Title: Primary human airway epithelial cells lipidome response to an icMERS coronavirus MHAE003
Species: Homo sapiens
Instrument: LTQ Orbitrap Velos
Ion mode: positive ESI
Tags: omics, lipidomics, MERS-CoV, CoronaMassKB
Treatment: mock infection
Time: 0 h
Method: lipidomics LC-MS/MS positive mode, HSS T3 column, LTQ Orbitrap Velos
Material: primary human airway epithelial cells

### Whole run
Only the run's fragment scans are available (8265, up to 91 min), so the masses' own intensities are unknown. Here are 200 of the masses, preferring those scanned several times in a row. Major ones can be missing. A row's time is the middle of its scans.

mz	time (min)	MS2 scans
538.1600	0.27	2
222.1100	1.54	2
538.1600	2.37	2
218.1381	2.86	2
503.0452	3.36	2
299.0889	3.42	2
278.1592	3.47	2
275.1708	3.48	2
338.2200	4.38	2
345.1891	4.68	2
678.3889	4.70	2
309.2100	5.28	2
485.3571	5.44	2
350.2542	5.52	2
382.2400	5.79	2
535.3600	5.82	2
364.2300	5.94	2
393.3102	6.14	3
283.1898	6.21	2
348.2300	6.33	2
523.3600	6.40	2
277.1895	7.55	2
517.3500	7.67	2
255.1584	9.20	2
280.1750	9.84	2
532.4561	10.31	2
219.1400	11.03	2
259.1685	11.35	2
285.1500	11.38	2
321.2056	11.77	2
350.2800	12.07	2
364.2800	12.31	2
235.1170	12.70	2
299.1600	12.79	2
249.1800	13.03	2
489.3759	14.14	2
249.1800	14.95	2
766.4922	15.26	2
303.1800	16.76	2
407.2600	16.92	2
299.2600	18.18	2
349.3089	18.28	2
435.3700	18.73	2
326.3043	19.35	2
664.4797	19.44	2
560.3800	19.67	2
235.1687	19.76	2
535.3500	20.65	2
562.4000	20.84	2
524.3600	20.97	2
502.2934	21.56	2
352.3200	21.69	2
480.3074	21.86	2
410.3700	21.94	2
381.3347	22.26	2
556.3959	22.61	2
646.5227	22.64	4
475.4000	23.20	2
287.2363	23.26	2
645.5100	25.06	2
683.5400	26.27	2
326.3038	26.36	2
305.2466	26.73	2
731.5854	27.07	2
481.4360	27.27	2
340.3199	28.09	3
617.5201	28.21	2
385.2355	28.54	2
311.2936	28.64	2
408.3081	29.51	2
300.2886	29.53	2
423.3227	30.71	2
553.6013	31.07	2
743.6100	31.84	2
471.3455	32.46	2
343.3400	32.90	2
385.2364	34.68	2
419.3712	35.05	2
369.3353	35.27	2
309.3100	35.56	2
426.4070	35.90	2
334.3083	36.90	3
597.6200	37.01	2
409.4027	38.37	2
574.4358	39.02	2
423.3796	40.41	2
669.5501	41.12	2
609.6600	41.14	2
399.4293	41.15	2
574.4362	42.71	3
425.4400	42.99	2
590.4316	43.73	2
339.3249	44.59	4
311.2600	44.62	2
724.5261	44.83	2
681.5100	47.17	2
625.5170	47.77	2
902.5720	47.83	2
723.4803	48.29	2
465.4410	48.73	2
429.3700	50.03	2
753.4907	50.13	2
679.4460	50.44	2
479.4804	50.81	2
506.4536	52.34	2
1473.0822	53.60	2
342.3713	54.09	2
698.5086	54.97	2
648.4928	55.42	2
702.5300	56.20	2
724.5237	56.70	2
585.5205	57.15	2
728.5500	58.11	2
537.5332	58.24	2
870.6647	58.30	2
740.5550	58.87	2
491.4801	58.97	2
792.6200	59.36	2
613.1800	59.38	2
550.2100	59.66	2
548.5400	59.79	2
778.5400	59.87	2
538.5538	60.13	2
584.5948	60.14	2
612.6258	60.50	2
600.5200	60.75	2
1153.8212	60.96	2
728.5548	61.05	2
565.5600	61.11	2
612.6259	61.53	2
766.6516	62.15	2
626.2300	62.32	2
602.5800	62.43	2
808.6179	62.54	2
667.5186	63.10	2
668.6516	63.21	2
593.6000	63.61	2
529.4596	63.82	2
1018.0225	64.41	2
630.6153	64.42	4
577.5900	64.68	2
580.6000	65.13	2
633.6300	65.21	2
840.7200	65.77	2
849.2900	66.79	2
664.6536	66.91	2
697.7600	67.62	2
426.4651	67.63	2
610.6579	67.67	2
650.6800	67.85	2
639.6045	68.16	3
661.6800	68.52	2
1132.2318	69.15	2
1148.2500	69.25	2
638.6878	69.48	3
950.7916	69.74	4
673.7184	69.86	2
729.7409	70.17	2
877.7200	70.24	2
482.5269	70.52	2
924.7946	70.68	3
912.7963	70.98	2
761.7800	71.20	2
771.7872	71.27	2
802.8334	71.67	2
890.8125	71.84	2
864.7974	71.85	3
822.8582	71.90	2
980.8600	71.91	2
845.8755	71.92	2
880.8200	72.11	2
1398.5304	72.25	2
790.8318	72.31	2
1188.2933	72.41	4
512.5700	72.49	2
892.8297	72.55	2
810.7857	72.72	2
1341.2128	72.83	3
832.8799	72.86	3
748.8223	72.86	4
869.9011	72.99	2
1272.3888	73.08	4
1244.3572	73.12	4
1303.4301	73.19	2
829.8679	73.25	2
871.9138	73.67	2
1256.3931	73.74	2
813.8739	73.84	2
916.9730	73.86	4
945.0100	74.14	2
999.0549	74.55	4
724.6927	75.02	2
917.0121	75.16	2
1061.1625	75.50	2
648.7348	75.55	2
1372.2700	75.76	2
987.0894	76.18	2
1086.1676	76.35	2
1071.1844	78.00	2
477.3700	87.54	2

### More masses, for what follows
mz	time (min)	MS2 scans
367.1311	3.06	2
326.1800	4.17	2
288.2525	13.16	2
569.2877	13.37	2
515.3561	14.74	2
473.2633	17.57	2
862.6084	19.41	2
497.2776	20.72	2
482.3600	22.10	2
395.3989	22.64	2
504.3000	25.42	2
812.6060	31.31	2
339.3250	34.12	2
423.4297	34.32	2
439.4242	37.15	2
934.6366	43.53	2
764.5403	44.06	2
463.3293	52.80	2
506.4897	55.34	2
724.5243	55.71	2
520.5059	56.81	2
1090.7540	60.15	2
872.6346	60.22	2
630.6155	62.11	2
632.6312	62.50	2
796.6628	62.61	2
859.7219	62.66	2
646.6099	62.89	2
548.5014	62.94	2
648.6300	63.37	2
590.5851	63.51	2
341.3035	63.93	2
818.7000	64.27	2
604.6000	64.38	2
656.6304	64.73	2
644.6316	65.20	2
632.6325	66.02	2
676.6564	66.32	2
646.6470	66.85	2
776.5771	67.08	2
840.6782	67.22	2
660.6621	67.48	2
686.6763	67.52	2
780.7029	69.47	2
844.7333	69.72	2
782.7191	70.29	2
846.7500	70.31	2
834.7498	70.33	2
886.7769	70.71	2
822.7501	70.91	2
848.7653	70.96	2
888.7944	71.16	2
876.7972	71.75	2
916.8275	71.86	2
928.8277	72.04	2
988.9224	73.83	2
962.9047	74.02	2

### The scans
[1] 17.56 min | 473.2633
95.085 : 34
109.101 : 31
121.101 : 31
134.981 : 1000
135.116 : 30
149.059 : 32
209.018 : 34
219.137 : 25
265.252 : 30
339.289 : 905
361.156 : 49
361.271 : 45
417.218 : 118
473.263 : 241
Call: [M+Na]+ of C22H43O7P; a weak lead is CCCCCCCCC=CCCCCCCCC(=O)OCC(O)COP(=O)(O)OC or something close to it.
Peak assignments: m/z 134.981 CH5NaO4P+; m/z 339.289 C21H39O3+; m/z 361.271 C21H38NaO3+; m/z 473.263 C22H43NaO7P+ (precursor)
Possible structures for C22H43O7P [M+Na]+ (probability): 22% CCCCCCCCC=CCCCCCCCC(=O)OCC(O)COP(=O)(O)OC; 16% CCCCCCCCC=CCCCCCCCC(=O)OC(CO)COP(=O)(O)OC; 62% not listed

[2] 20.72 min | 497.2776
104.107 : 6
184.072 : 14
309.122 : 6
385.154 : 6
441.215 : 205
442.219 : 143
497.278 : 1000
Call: [M+Na]+ of C28H43O4P; best candidate, uncertain: bis(2,4-ditert-butylphenyl) hydrogen phosphate, CC(C)(C)c1ccc(OP(=O)(O)Oc2ccc(C(C)(C)C)cc2C(C)(C)C)c(C(C)(C)C)c1. This ion alone may not settle the call.
Peak assignments: m/z 441.215 C24H35NaO4P+ (loss of C4H8); m/z 497.278 C28H43NaO4P+ (precursor)

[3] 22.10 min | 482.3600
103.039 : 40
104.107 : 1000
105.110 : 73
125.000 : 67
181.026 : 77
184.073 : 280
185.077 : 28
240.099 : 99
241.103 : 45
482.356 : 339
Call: C24H52NO6P, seen as [M+H]+: LPC O-16:0.
Peak assignments: m/z 104.107 C5H14NO+; m/z 125.000 C2H6O4P+; m/z 181.026 C5H10O5P+; m/z 184.073 C5H15NO4P+; m/z 240.099 C8H19NO5P+; m/z 482.356 C24H53NO6P+ (precursor)

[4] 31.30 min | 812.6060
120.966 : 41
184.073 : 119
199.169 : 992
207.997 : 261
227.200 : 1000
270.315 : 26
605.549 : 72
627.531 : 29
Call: Likely CCCCCCCCCCCC(=O)OCCOCCOCCOCCOCCOCCOCCOCCOCCOCCOC(=O)CCCCCCCCC or a close isomer (C42H82O13, [M+NH4]+).
Peak assignments: m/z 199.169 C12H23O2+; m/z 227.200 C14H27O2+; m/z 605.549 C39H73O4+

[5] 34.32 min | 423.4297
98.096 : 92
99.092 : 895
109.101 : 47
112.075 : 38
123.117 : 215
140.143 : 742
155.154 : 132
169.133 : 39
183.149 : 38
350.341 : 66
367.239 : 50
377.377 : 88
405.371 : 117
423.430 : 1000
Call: [M+H]+ of C27H54N2O; a weak lead is N-(2,2,6,6-tetramethylpiperidin-4-yl)octadecanamide, CCCCCCCCCCCCCCCCCC(=O)NC1CC(C)(C)NC(C)(C)C1 or something close to it.
Peak assignments: m/z 98.096 C6H12N+; m/z 99.092 C5H11N2+; m/z 109.101 C8H13+; m/z 112.075 C6H10NO+; m/z 123.117 C9H15+; m/z 140.143 C9H18N+; m/z 155.154 C9H19N2+; m/z 169.133 C9H17N2O+; m/z 183.149 C10H19N2O+; m/z 350.341 C23H44NO+ (loss of C4H11N); m/z 377.377 C26H49O+ (loss of CH6N2); m/z 423.430 C27H55N2O+ (precursor)

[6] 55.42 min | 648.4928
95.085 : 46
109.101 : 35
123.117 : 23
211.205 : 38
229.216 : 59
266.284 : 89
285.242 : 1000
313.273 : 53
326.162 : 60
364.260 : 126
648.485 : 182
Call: Tentatively the lipid PE O-30:1 (C35H70NO7P, [M+H]+).
Peak assignments: m/z 95.085 C7H11+; m/z 229.216 C14H29O2+; m/z 266.284 C18H36N+; m/z 285.242 C17H33O3+; m/z 313.273 C19H37O3+; m/z 364.260 C18H39NO4P+

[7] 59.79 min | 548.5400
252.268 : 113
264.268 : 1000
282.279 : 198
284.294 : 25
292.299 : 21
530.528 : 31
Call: Fragments are those of a ceramide. Mass fits Cer 18:1;O2/18:0, C36H71NO3, as [M+H-H2O]+.
Peak assignments: m/z 252.268 C17H34N+; m/z 264.268 C18H34N+; m/z 282.279 C18H36NO+

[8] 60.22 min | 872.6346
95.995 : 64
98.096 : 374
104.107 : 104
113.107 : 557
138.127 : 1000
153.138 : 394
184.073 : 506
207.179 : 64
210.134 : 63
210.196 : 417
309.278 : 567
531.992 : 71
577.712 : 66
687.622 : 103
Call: Probably PS 42:2, C48H90NO10P, as [M+H]+.
Peak assignments: m/z 98.096 C6H12N+; m/z 104.107 C5H14NO+; m/z 138.127 C9H16N+; m/z 184.073 C5H15NO4P+; m/z 210.134 C8H20NO5+; m/z 309.278 C20H37O2+

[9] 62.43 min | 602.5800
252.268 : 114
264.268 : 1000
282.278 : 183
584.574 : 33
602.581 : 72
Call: Tentatively the lipid Cer 40:2;O2 (C40H77NO3, [M+H-H2O]+).
Peak assignments: m/z 252.268 C17H34N+; m/z 264.268 C18H34N+; m/z 282.278 C18H36NO+; m/z 602.581 C40H76NO2+ (precursor)

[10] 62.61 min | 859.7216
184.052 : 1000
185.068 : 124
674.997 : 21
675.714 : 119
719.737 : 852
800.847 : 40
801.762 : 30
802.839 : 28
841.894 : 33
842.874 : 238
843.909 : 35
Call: Probably SM 44:1;O3, C49H99N2O7P, as [M+H]+. A better scan would help confirm this.
Peak assignments: m/z 185.068 C4H14N2O4P+; m/z 675.714 C45H91N2O+; m/z 719.737 C47H95N2O2+

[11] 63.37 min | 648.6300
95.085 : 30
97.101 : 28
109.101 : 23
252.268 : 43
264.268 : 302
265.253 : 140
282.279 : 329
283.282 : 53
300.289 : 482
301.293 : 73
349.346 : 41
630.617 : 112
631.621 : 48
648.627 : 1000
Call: Probably Cer 42:1;O3, C42H83NO4, as [M+H-H2O]+.
Peak assignments: m/z 95.085 C7H11+; m/z 97.101 C7H13+; m/z 109.101 C8H13+; m/z 252.268 C17H34N+; m/z 264.268 C18H34N+; m/z 265.253 C18H33O+; m/z 282.279 C18H36NO+; m/z 300.289 C18H38NO2+; m/z 349.346 C24H45O+; m/z 630.617 C42H80NO2+ (loss of H2O); m/z 648.627 C42H82NO3+ (precursor)

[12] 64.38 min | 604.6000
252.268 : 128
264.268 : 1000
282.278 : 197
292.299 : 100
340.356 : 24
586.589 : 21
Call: Lipid: Cer 18:1;O2/22:0 (C40H79NO3, [M+H-H2O]+).
Peak assignments: m/z 252.268 C17H34N+; m/z 264.268 C18H34N+; m/z 282.278 C18H36NO+; m/z 292.299 C20H38N+

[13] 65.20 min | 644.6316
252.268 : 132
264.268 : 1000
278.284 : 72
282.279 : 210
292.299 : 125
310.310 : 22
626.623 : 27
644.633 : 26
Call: Fragments are those of a ceramide. Mass fits Cer 18:1;O2/25:1, C43H83NO3, as [M+H-H2O]+.
Peak assignments: m/z 252.268 C17H34N+; m/z 264.268 C18H34N+; m/z 278.284 C19H36N+; m/z 282.279 C18H36NO+; m/z 292.299 C20H38N+; m/z 644.633 C43H82NO2+ (precursor)

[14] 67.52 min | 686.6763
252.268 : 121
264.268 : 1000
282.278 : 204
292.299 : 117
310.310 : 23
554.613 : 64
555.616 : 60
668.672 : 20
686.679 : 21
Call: [M+H-H2O]+ of Cer 18:1;O2/28:1, C46H89NO3 (rule-based lipid annotation).
Peak assignments: m/z 252.268 C17H34N+; m/z 264.268 C18H34N+; m/z 282.278 C18H36NO+; m/z 292.299 C20H38N+; m/z 686.679 C46H88NO2+ (precursor)

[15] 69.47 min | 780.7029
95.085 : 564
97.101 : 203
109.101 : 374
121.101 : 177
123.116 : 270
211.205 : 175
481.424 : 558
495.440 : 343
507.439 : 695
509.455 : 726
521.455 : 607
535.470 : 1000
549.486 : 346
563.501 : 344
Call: [M+NH4]+ of TG 45:1, C48H90O6 (rule-based lipid annotation).
Peak assignments: m/z 95.085 C7H11+; m/z 97.101 C7H13+; m/z 109.101 C8H13+; m/z 121.101 C9H13+; m/z 123.116 C9H15+; m/z 211.205 C14H27O+; m/z 481.424 C30H57O4+; m/z 495.440 C31H59O4+; m/z 507.439 C32H59O4+; m/z 509.455 C32H61O4+; m/z 521.455 C33H61O4+; m/z 535.470 C34H63O4+; m/z 549.486 C35H65O4+; m/z 563.501 C36H67O4+

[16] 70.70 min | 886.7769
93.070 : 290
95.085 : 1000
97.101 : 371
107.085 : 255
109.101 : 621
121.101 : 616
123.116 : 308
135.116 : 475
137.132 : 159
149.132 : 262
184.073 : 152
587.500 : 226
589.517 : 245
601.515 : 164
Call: [M+NH4]+ of TG 53:4, C56H100O6 (rule-based lipid annotation).
Peak assignments: m/z 93.070 C7H9+; m/z 95.085 C7H11+; m/z 97.101 C7H13+; m/z 107.085 C8H11+; m/z 109.101 C8H13+; m/z 121.101 C9H13+; m/z 123.116 C9H15+; m/z 135.116 C10H15+; m/z 137.132 C10H17+; m/z 149.132 C11H17+; m/z 587.500 C38H67O4+; m/z 589.517 C38H69O4+; m/z 601.515 C39H69O4+

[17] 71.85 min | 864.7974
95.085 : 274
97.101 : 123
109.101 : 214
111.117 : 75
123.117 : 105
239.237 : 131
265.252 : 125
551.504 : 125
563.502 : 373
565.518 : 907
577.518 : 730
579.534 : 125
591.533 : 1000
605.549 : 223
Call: Lipid: TG 51:1 (C54H102O6, [M+NH4]+).
Peak assignments: m/z 95.085 C7H11+; m/z 97.101 C7H13+; m/z 109.101 C8H13+; m/z 111.117 C8H15+; m/z 123.117 C9H15+; m/z 239.237 C16H31O+; m/z 265.252 C18H33O+; m/z 551.504 C35H67O4+; m/z 563.502 C36H67O4+; m/z 565.518 C36H69O4+; m/z 577.518 C37H69O4+; m/z 579.534 C37H71O4+; m/z 591.533 C38H71O4+; m/z 605.549 C39H73O4+

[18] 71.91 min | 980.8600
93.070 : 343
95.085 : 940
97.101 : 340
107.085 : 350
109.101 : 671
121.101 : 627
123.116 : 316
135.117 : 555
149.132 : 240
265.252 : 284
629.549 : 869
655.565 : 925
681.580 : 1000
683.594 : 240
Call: Level 3: TG 60:6 | C63H110O6 | [M+NH4]+.
Peak assignments: m/z 93.070 C7H9+; m/z 95.085 C7H11+; m/z 97.101 C7H13+; m/z 107.085 C8H11+; m/z 109.101 C8H13+; m/z 121.101 C9H13+; m/z 123.116 C9H15+; m/z 135.117 C10H15+; m/z 149.132 C11H17+; m/z 265.252 C18H33O+; m/z 629.549 C41H73O4+; m/z 655.565 C43H75O4+; m/z 681.580 C45H77O4+; m/z 683.594 C45H79O4+

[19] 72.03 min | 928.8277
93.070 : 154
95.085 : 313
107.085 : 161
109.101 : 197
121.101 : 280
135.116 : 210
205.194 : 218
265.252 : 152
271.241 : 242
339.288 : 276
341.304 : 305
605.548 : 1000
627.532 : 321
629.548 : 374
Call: [M+NH4]+ of TG 56:4, C59H106O6 (rule-based lipid annotation).
Peak assignments: m/z 93.070 C7H9+; m/z 95.085 C7H11+; m/z 107.085 C8H11+; m/z 109.101 C8H13+; m/z 121.101 C9H13+; m/z 135.116 C10H15+; m/z 205.194 C15H25+; m/z 265.252 C18H33O+; m/z 271.241 C20H31+; m/z 339.288 C21H39O3+; m/z 341.304 C21H41O3+; m/z 605.548 C39H73O4+; m/z 627.532 C41H71O4+; m/z 629.548 C41H73O4+

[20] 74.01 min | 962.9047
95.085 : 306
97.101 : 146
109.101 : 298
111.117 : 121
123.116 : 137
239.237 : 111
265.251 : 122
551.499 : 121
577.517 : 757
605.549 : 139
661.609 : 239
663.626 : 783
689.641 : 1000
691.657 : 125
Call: Level 3: TG 58:1 | C61H116O6 | [M+NH4]+.
Peak assignments: m/z 95.085 C7H11+; m/z 97.101 C7H13+; m/z 109.101 C8H13+; m/z 111.117 C8H15+; m/z 123.116 C9H15+; m/z 239.237 C16H31O+; m/z 265.251 C18H33O+; m/z 551.499 C35H67O4+; m/z 577.517 C37H69O4+; m/z 605.549 C39H73O4+; m/z 661.609 C43H81O4+; m/z 663.626 C43H83O4+; m/z 689.641 C45H85O4+; m/z 691.657 C45H87O4+

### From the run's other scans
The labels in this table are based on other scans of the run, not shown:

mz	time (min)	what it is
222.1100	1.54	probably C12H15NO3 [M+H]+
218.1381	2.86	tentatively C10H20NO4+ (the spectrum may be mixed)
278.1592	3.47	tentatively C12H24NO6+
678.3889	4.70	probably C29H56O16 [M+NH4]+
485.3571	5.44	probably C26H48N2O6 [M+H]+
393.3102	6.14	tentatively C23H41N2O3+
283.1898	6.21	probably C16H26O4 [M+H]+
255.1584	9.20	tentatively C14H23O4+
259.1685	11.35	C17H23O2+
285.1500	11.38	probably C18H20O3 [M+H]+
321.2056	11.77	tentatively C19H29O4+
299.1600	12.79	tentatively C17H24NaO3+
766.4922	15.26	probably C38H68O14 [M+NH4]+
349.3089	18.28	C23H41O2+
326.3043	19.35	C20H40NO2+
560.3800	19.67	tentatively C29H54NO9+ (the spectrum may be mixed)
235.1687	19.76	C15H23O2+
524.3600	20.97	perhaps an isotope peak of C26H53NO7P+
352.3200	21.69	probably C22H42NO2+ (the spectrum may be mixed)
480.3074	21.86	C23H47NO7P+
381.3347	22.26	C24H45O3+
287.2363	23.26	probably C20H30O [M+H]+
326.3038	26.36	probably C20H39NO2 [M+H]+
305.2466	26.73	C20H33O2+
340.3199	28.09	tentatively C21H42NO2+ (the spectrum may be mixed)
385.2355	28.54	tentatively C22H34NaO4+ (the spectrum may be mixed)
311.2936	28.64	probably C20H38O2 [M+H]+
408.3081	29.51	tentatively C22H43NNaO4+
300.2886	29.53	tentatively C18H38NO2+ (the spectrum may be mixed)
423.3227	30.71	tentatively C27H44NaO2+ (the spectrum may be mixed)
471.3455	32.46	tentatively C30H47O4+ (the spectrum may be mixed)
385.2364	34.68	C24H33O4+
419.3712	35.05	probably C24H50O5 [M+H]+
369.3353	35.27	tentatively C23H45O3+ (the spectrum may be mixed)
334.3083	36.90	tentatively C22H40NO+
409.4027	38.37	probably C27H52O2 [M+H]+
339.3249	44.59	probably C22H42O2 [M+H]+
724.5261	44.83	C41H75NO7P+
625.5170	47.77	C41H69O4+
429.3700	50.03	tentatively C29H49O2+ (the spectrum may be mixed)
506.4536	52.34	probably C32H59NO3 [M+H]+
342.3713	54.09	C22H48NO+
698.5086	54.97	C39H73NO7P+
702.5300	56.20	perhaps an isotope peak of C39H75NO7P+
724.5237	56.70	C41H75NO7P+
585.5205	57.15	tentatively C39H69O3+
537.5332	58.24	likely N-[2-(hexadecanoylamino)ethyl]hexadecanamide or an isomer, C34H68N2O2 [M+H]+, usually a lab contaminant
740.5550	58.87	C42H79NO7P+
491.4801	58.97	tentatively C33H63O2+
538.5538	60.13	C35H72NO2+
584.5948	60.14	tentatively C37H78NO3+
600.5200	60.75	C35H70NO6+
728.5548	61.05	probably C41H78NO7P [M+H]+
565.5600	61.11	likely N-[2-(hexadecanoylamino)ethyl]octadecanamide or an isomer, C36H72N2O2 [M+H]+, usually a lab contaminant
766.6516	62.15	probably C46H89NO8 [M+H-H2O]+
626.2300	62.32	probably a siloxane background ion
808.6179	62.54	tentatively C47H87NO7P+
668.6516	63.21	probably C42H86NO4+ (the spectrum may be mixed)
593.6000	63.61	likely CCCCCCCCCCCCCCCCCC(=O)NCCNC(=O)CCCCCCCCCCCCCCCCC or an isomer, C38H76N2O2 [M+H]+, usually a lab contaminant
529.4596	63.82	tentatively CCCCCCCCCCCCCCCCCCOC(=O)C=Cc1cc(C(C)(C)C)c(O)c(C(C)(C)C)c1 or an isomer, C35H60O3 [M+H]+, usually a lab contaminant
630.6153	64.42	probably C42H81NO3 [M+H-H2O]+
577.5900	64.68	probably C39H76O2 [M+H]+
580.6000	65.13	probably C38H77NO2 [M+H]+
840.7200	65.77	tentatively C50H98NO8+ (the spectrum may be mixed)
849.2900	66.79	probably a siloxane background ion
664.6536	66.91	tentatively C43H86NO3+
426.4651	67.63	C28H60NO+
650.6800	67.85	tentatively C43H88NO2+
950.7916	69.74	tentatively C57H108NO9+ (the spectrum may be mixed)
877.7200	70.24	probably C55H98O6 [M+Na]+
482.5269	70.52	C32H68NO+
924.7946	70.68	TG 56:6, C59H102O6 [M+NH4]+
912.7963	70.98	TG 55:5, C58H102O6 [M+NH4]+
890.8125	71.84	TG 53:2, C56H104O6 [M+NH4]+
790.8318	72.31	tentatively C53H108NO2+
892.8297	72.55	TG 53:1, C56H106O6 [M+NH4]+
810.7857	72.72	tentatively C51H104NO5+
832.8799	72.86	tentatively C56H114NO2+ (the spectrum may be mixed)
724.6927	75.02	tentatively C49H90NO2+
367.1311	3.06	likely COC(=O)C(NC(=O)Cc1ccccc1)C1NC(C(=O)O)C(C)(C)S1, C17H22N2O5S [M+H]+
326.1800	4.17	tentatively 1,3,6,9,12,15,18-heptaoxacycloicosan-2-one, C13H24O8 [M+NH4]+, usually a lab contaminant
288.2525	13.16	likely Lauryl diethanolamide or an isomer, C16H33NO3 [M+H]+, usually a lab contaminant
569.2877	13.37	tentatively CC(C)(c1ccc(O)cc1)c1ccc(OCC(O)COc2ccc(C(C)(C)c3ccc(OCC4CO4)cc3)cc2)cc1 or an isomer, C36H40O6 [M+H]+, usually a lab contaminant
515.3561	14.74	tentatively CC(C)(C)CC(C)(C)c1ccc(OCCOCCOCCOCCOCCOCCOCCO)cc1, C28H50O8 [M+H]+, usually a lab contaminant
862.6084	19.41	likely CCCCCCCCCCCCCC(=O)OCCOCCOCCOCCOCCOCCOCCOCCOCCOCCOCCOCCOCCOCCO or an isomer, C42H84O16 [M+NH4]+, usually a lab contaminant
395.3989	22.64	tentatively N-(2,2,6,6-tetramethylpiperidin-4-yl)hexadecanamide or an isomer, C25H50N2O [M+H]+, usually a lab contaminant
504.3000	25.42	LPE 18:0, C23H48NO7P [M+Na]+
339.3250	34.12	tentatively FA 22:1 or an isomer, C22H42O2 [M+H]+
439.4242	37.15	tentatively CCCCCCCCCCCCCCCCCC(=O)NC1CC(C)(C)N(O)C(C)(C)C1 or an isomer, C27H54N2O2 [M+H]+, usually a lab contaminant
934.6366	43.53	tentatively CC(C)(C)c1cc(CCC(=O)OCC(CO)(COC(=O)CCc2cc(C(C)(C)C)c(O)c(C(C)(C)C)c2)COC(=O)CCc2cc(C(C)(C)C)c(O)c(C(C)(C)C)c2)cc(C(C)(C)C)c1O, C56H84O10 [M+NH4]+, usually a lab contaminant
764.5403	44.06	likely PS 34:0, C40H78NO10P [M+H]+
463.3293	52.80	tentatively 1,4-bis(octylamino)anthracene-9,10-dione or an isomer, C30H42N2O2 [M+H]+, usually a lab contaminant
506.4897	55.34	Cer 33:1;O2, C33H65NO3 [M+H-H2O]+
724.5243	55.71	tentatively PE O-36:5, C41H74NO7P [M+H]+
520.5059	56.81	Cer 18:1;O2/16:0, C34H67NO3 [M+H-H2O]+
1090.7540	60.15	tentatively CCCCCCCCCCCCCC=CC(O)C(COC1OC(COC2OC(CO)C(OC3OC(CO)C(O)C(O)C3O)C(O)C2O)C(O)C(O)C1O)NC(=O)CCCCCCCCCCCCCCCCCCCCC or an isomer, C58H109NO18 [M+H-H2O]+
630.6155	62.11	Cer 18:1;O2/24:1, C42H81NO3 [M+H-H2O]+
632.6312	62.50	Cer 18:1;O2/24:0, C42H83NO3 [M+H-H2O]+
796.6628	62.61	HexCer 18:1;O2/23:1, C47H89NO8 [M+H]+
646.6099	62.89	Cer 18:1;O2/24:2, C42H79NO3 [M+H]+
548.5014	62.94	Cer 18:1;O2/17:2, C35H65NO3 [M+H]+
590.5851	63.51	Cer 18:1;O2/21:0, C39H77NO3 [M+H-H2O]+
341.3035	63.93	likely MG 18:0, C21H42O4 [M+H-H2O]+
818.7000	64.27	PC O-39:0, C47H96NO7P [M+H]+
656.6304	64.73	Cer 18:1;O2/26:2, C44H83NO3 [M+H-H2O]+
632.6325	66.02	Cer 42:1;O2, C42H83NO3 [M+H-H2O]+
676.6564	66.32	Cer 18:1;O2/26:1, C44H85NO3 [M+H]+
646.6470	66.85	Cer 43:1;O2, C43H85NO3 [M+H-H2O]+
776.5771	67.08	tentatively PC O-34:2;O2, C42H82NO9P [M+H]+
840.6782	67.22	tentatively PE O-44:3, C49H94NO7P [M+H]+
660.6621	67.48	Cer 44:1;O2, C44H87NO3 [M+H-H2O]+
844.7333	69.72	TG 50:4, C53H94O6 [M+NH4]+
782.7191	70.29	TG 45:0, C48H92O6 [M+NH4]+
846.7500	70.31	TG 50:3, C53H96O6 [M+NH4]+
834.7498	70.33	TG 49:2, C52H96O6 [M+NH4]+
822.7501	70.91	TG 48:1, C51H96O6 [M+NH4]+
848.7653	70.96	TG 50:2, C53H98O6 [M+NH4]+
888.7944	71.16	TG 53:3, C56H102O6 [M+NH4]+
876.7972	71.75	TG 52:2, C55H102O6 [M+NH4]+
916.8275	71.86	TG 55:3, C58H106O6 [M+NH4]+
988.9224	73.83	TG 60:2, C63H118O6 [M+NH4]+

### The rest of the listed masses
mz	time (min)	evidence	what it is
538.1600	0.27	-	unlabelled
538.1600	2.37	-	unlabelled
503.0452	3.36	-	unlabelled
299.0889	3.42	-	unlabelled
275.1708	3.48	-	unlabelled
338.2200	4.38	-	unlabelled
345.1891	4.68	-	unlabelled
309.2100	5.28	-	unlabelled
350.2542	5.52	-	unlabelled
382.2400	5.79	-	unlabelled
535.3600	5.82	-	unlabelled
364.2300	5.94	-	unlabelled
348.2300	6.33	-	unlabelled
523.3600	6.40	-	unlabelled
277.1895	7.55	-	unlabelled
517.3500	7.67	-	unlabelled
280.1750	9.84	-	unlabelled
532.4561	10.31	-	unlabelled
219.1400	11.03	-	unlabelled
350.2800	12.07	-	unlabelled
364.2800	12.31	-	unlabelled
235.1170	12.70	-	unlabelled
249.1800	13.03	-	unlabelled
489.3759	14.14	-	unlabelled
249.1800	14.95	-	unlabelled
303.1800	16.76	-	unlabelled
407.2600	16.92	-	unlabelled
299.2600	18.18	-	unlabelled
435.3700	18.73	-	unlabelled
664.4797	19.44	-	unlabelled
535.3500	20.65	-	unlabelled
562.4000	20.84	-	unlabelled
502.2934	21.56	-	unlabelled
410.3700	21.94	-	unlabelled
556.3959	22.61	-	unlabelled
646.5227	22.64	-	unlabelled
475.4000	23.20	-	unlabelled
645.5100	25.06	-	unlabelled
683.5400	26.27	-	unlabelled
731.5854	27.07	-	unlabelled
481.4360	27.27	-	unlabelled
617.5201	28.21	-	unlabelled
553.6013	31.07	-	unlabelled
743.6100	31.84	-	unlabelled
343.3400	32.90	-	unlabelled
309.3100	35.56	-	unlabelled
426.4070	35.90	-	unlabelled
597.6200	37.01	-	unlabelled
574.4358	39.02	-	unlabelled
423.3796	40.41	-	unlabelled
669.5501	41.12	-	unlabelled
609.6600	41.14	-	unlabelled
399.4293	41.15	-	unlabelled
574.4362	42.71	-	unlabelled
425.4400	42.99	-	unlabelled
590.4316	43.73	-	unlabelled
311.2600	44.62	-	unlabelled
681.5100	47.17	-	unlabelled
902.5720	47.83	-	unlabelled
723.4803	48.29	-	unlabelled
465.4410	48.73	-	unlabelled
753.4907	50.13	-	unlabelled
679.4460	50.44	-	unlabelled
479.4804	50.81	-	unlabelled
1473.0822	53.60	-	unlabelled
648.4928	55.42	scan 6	tentatively PE O-30:1, C35H70NO7P [M+H]+
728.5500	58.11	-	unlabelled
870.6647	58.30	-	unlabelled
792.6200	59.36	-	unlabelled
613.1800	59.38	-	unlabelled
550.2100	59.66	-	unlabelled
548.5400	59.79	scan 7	Cer 18:1;O2/18:0, C36H71NO3 [M+H-H2O]+
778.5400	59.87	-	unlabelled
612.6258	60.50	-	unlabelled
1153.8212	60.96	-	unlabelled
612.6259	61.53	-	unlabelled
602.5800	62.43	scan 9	tentatively Cer 40:2;O2, C40H77NO3 [M+H-H2O]+
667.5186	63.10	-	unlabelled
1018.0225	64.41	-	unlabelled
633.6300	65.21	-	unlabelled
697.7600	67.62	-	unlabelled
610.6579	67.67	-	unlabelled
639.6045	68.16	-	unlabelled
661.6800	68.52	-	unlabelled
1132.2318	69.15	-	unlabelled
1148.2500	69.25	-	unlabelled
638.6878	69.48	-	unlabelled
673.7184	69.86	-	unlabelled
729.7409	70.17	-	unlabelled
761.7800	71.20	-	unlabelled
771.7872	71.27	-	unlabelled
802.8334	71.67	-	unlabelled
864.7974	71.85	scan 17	TG 51:1, C54H102O6 [M+NH4]+
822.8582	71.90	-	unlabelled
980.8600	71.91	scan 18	TG 60:6, C63H110O6 [M+NH4]+
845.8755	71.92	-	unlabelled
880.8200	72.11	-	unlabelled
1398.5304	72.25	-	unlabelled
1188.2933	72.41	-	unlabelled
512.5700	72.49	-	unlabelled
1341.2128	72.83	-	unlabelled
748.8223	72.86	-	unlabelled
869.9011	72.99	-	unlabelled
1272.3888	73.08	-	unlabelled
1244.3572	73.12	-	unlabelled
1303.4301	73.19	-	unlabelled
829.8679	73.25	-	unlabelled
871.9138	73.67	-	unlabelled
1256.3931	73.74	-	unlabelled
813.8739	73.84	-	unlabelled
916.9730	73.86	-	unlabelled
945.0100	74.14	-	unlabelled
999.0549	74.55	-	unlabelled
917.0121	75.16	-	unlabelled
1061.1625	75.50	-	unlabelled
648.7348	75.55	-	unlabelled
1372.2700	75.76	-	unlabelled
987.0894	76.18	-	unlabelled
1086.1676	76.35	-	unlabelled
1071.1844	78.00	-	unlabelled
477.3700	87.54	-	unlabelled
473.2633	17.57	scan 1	tentatively CCCCCCCCC=CCCCCCCCC(=O)OCC(O)COP(=O)(O)OC or an isomer, C22H43O7P [M+Na]+
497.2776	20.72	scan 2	tentatively bis(2,4-ditert-butylphenyl) hydrogen phosphate, C28H43O4P [M+Na]+, usually a lab contaminant
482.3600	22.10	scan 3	putatively LPC O-16:0, C24H52NO6P [M+H]+
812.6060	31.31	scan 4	likely CCCCCCCCCCCC(=O)OCCOCCOCCOCCOCCOCCOCCOCCOCCOCCOC(=O)CCCCCCCCC or an isomer, C42H82O13 [M+NH4]+, usually a lab contaminant
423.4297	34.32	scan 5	tentatively N-(2,2,6,6-tetramethylpiperidin-4-yl)octadecanamide or an isomer, C27H54N2O [M+H]+, usually a lab contaminant
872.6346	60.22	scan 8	likely PS 42:2, C48H90NO10P [M+H]+
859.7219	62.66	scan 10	likely SM 44:1;O3, C49H99N2O7P [M+H]+
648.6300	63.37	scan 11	likely Cer 42:1;O3, C42H83NO4 [M+H-H2O]+
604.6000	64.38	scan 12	Cer 18:1;O2/22:0, C40H79NO3 [M+H-H2O]+
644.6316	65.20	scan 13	Cer 18:1;O2/25:1, C43H83NO3 [M+H-H2O]+
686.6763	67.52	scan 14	Cer 18:1;O2/28:1, C46H89NO3 [M+H-H2O]+
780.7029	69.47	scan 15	TG 45:1, C48H90O6 [M+NH4]+
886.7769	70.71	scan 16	TG 53:4, C56H100O6 [M+NH4]+
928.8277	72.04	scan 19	TG 56:4, C59H106O6 [M+NH4]+
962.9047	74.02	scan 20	TG 58:1, C61H116O6 [M+NH4]+

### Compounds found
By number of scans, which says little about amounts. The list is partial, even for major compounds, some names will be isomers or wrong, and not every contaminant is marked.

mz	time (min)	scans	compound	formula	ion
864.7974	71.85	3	TG 51:1	C54H102O6	[M+NH4]+
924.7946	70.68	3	TG 56:6	C59H102O6	[M+NH4]+
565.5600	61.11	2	likely N-[2-(hexadecanoylamino)ethyl]octadecanamide or an isomer, usually a lab contaminant	C36H72N2O2	[M+H]+
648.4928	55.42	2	tentatively PE O-30:1	C35H70NO7P	[M+H]+
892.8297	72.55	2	TG 53:1	C56H106O6	[M+NH4]+
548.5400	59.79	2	Cer 18:1;O2/18:0	C36H71NO3	[M+H-H2O]+
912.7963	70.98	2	TG 55:5	C58H102O6	[M+NH4]+
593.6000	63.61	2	likely CCCCCCCCCCCCCCCCCC(=O)NCCNC(=O)CCCCCCCCCCCCCCCCC or an isomer, usually a lab contaminant	C38H76N2O2	[M+H]+
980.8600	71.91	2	TG 60:6	C63H110O6	[M+NH4]+
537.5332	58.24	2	likely N-[2-(hexadecanoylamino)ethyl]hexadecanamide or an isomer, usually a lab contaminant	C34H68N2O2	[M+H]+
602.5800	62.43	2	tentatively Cer 40:2;O2	C40H77NO3	[M+H-H2O]+
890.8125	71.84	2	TG 53:2	C56H104O6	[M+NH4]+
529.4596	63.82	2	tentatively CCCCCCCCCCCCCCCCCCOC(=O)C=Cc1cc(C(C)(C)C)c(O)c(C(C)(C)C)c1 or an isomer, usually a lab contaminant	C35H60O3	[M+H]+
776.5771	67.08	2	tentatively PC O-34:2;O2	C42H82NO9P	[M+H]+
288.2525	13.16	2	likely Lauryl diethanolamide or an isomer, usually a lab contaminant	C16H33NO3	[M+H]+
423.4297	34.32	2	tentatively N-(2,2,6,6-tetramethylpiperidin-4-yl)octadecanamide or an isomer, usually a lab contaminant	C27H54N2O	[M+H]+
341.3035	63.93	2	likely MG 18:0	C21H42O4	[M+H-H2O]+
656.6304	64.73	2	Cer 18:1;O2/26:2	C44H83NO3	[M+H-H2O]+
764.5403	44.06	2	likely PS 34:0	C40H78NO10P	[M+H]+
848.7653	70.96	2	TG 50:2	C53H98O6	[M+NH4]+
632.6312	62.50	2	Cer 18:1;O2/24:0	C42H83NO3	[M+H-H2O]+
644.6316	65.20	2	Cer 18:1;O2/25:1	C43H83NO3	[M+H-H2O]+
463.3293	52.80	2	tentatively 1,4-bis(octylamino)anthracene-9,10-dione or an isomer, usually a lab contaminant	C30H42N2O2	[M+H]+
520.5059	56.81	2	Cer 18:1;O2/16:0	C34H67NO3	[M+H-H2O]+
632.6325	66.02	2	Cer 42:1;O2	C42H83NO3	[M+H-H2O]+
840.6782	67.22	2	tentatively PE O-44:3	C49H94NO7P	[M+H]+
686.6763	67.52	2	Cer 18:1;O2/28:1	C46H89NO3	[M+H-H2O]+
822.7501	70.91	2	TG 48:1	C51H96O6	[M+NH4]+
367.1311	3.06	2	likely COC(=O)C(NC(=O)Cc1ccccc1)C1NC(C(=O)O)C(C)(C)S1	C17H22N2O5S	[M+H]+
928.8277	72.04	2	TG 56:4	C59H106O6	[M+NH4]+
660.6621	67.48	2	Cer 44:1;O2	C44H87NO3	[M+H-H2O]+
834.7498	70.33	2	TG 49:2	C52H96O6	[M+NH4]+
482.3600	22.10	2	putatively LPC O-16:0	C24H52NO6P	[M+H]+
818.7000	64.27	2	PC O-39:0	C47H96NO7P	[M+H]+
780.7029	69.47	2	TG 45:1	C48H90O6	[M+NH4]+
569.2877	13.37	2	tentatively CC(C)(c1ccc(O)cc1)c1ccc(OCC(O)COc2ccc(C(C)(C)c3ccc(OCC4CO4)cc3)cc2)cc1 or an isomer, usually a lab contaminant	C36H40O6	[M+H]+
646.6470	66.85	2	Cer 43:1;O2	C43H85NO3	[M+H-H2O]+
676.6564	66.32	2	Cer 18:1;O2/26:1	C44H85NO3	[M+H]+
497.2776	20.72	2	tentatively bis(2,4-ditert-butylphenyl) hydrogen phosphate, usually a lab contaminant	C28H43O4P	[M+Na]+
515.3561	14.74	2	tentatively CC(C)(C)CC(C)(C)c1ccc(OCCOCCOCCOCCOCCOCCOCCO)cc1, usually a lab contaminant	C28H50O8	[M+H]+
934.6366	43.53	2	tentatively CC(C)(C)c1cc(CCC(=O)OCC(CO)(COC(=O)CCc2cc(C(C)(C)C)c(O)c(C(C)(C)C)c2)COC(=O)CCc2cc(C(C)(C)C)c(O)c(C(C)(C)C)c2)cc(C(C)(C)C)c1O, usually a lab contaminant	C56H84O10	[M+NH4]+
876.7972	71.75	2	TG 52:2	C55H102O6	[M+NH4]+
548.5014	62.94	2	Cer 18:1;O2/17:2	C35H65NO3	[M+H]+
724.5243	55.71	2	tentatively PE O-36:5	C41H74NO7P	[M+H]+
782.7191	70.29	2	TG 45:0	C48H92O6	[M+NH4]+
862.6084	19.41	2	likely CCCCCCCCCCCCCC(=O)OCCOCCOCCOCCOCCOCCOCCOCCOCCOCCOCCOCCOCCOCCO or an isomer, usually a lab contaminant	C42H84O16	[M+NH4]+
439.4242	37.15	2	tentatively CCCCCCCCCCCCCCCCCC(=O)NC1CC(C)(C)N(O)C(C)(C)C1 or an isomer, usually a lab contaminant	C27H54N2O2	[M+H]+
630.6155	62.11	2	Cer 18:1;O2/24:1	C42H81NO3	[M+H-H2O]+
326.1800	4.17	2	tentatively 1,3,6,9,12,15,18-heptaoxacycloicosan-2-one, usually a lab contaminant	C13H24O8	[M+NH4]+
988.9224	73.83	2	TG 60:2	C63H118O6	[M+NH4]+
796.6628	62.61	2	HexCer 18:1;O2/23:1	C47H89NO8	[M+H]+
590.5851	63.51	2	Cer 18:1;O2/21:0	C39H77NO3	[M+H-H2O]+
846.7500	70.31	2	TG 50:3	C53H96O6	[M+NH4]+
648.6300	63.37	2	likely Cer 42:1;O3	C42H83NO4	[M+H-H2O]+
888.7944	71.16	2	TG 53:3	C56H102O6	[M+NH4]+
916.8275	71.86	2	TG 55:3	C58H106O6	[M+NH4]+
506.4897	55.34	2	Cer 33:1;O2	C33H65NO3	[M+H-H2O]+
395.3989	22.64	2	tentatively N-(2,2,6,6-tetramethylpiperidin-4-yl)hexadecanamide or an isomer, usually a lab contaminant	C25H50N2O	[M+H]+
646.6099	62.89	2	Cer 18:1;O2/24:2	C42H79NO3	[M+H]+
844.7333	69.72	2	TG 50:4	C53H94O6	[M+NH4]+
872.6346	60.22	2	likely PS 42:2	C48H90NO10P	[M+H]+
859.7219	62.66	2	likely SM 44:1;O3	C49H99N2O7P	[M+H]+
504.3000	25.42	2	LPE 18:0	C23H48NO7P	[M+Na]+
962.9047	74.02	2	TG 58:1	C61H116O6	[M+NH4]+
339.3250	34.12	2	tentatively FA 22:1 or an isomer	C22H42O2	[M+H]+
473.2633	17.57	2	tentatively CCCCCCCCC=CCCCCCCCC(=O)OCC(O)COP(=O)(O)OC or an isomer	C22H43O7P	[M+Na]+
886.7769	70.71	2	TG 53:4	C56H100O6	[M+NH4]+
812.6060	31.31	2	likely CCCCCCCCCCCC(=O)OCCOCCOCCOCCOCCOCCOCCOCCOCCOCCOC(=O)CCCCCCCCC or an isomer, usually a lab contaminant	C42H82O13	[M+NH4]+
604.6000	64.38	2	Cer 18:1;O2/22:0	C40H79NO3	[M+H-H2O]+
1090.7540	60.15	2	tentatively CCCCCCCCCCCCCC=CC(O)C(COC1OC(COC2OC(CO)C(OC3OC(CO)C(O)C(O)C3O)C(O)C2O)C(O)C(O)C1O)NC(=O)CCCCCCCCCCCCCCCCCCCCC or an isomer	C58H109NO18	[M+H-H2O]+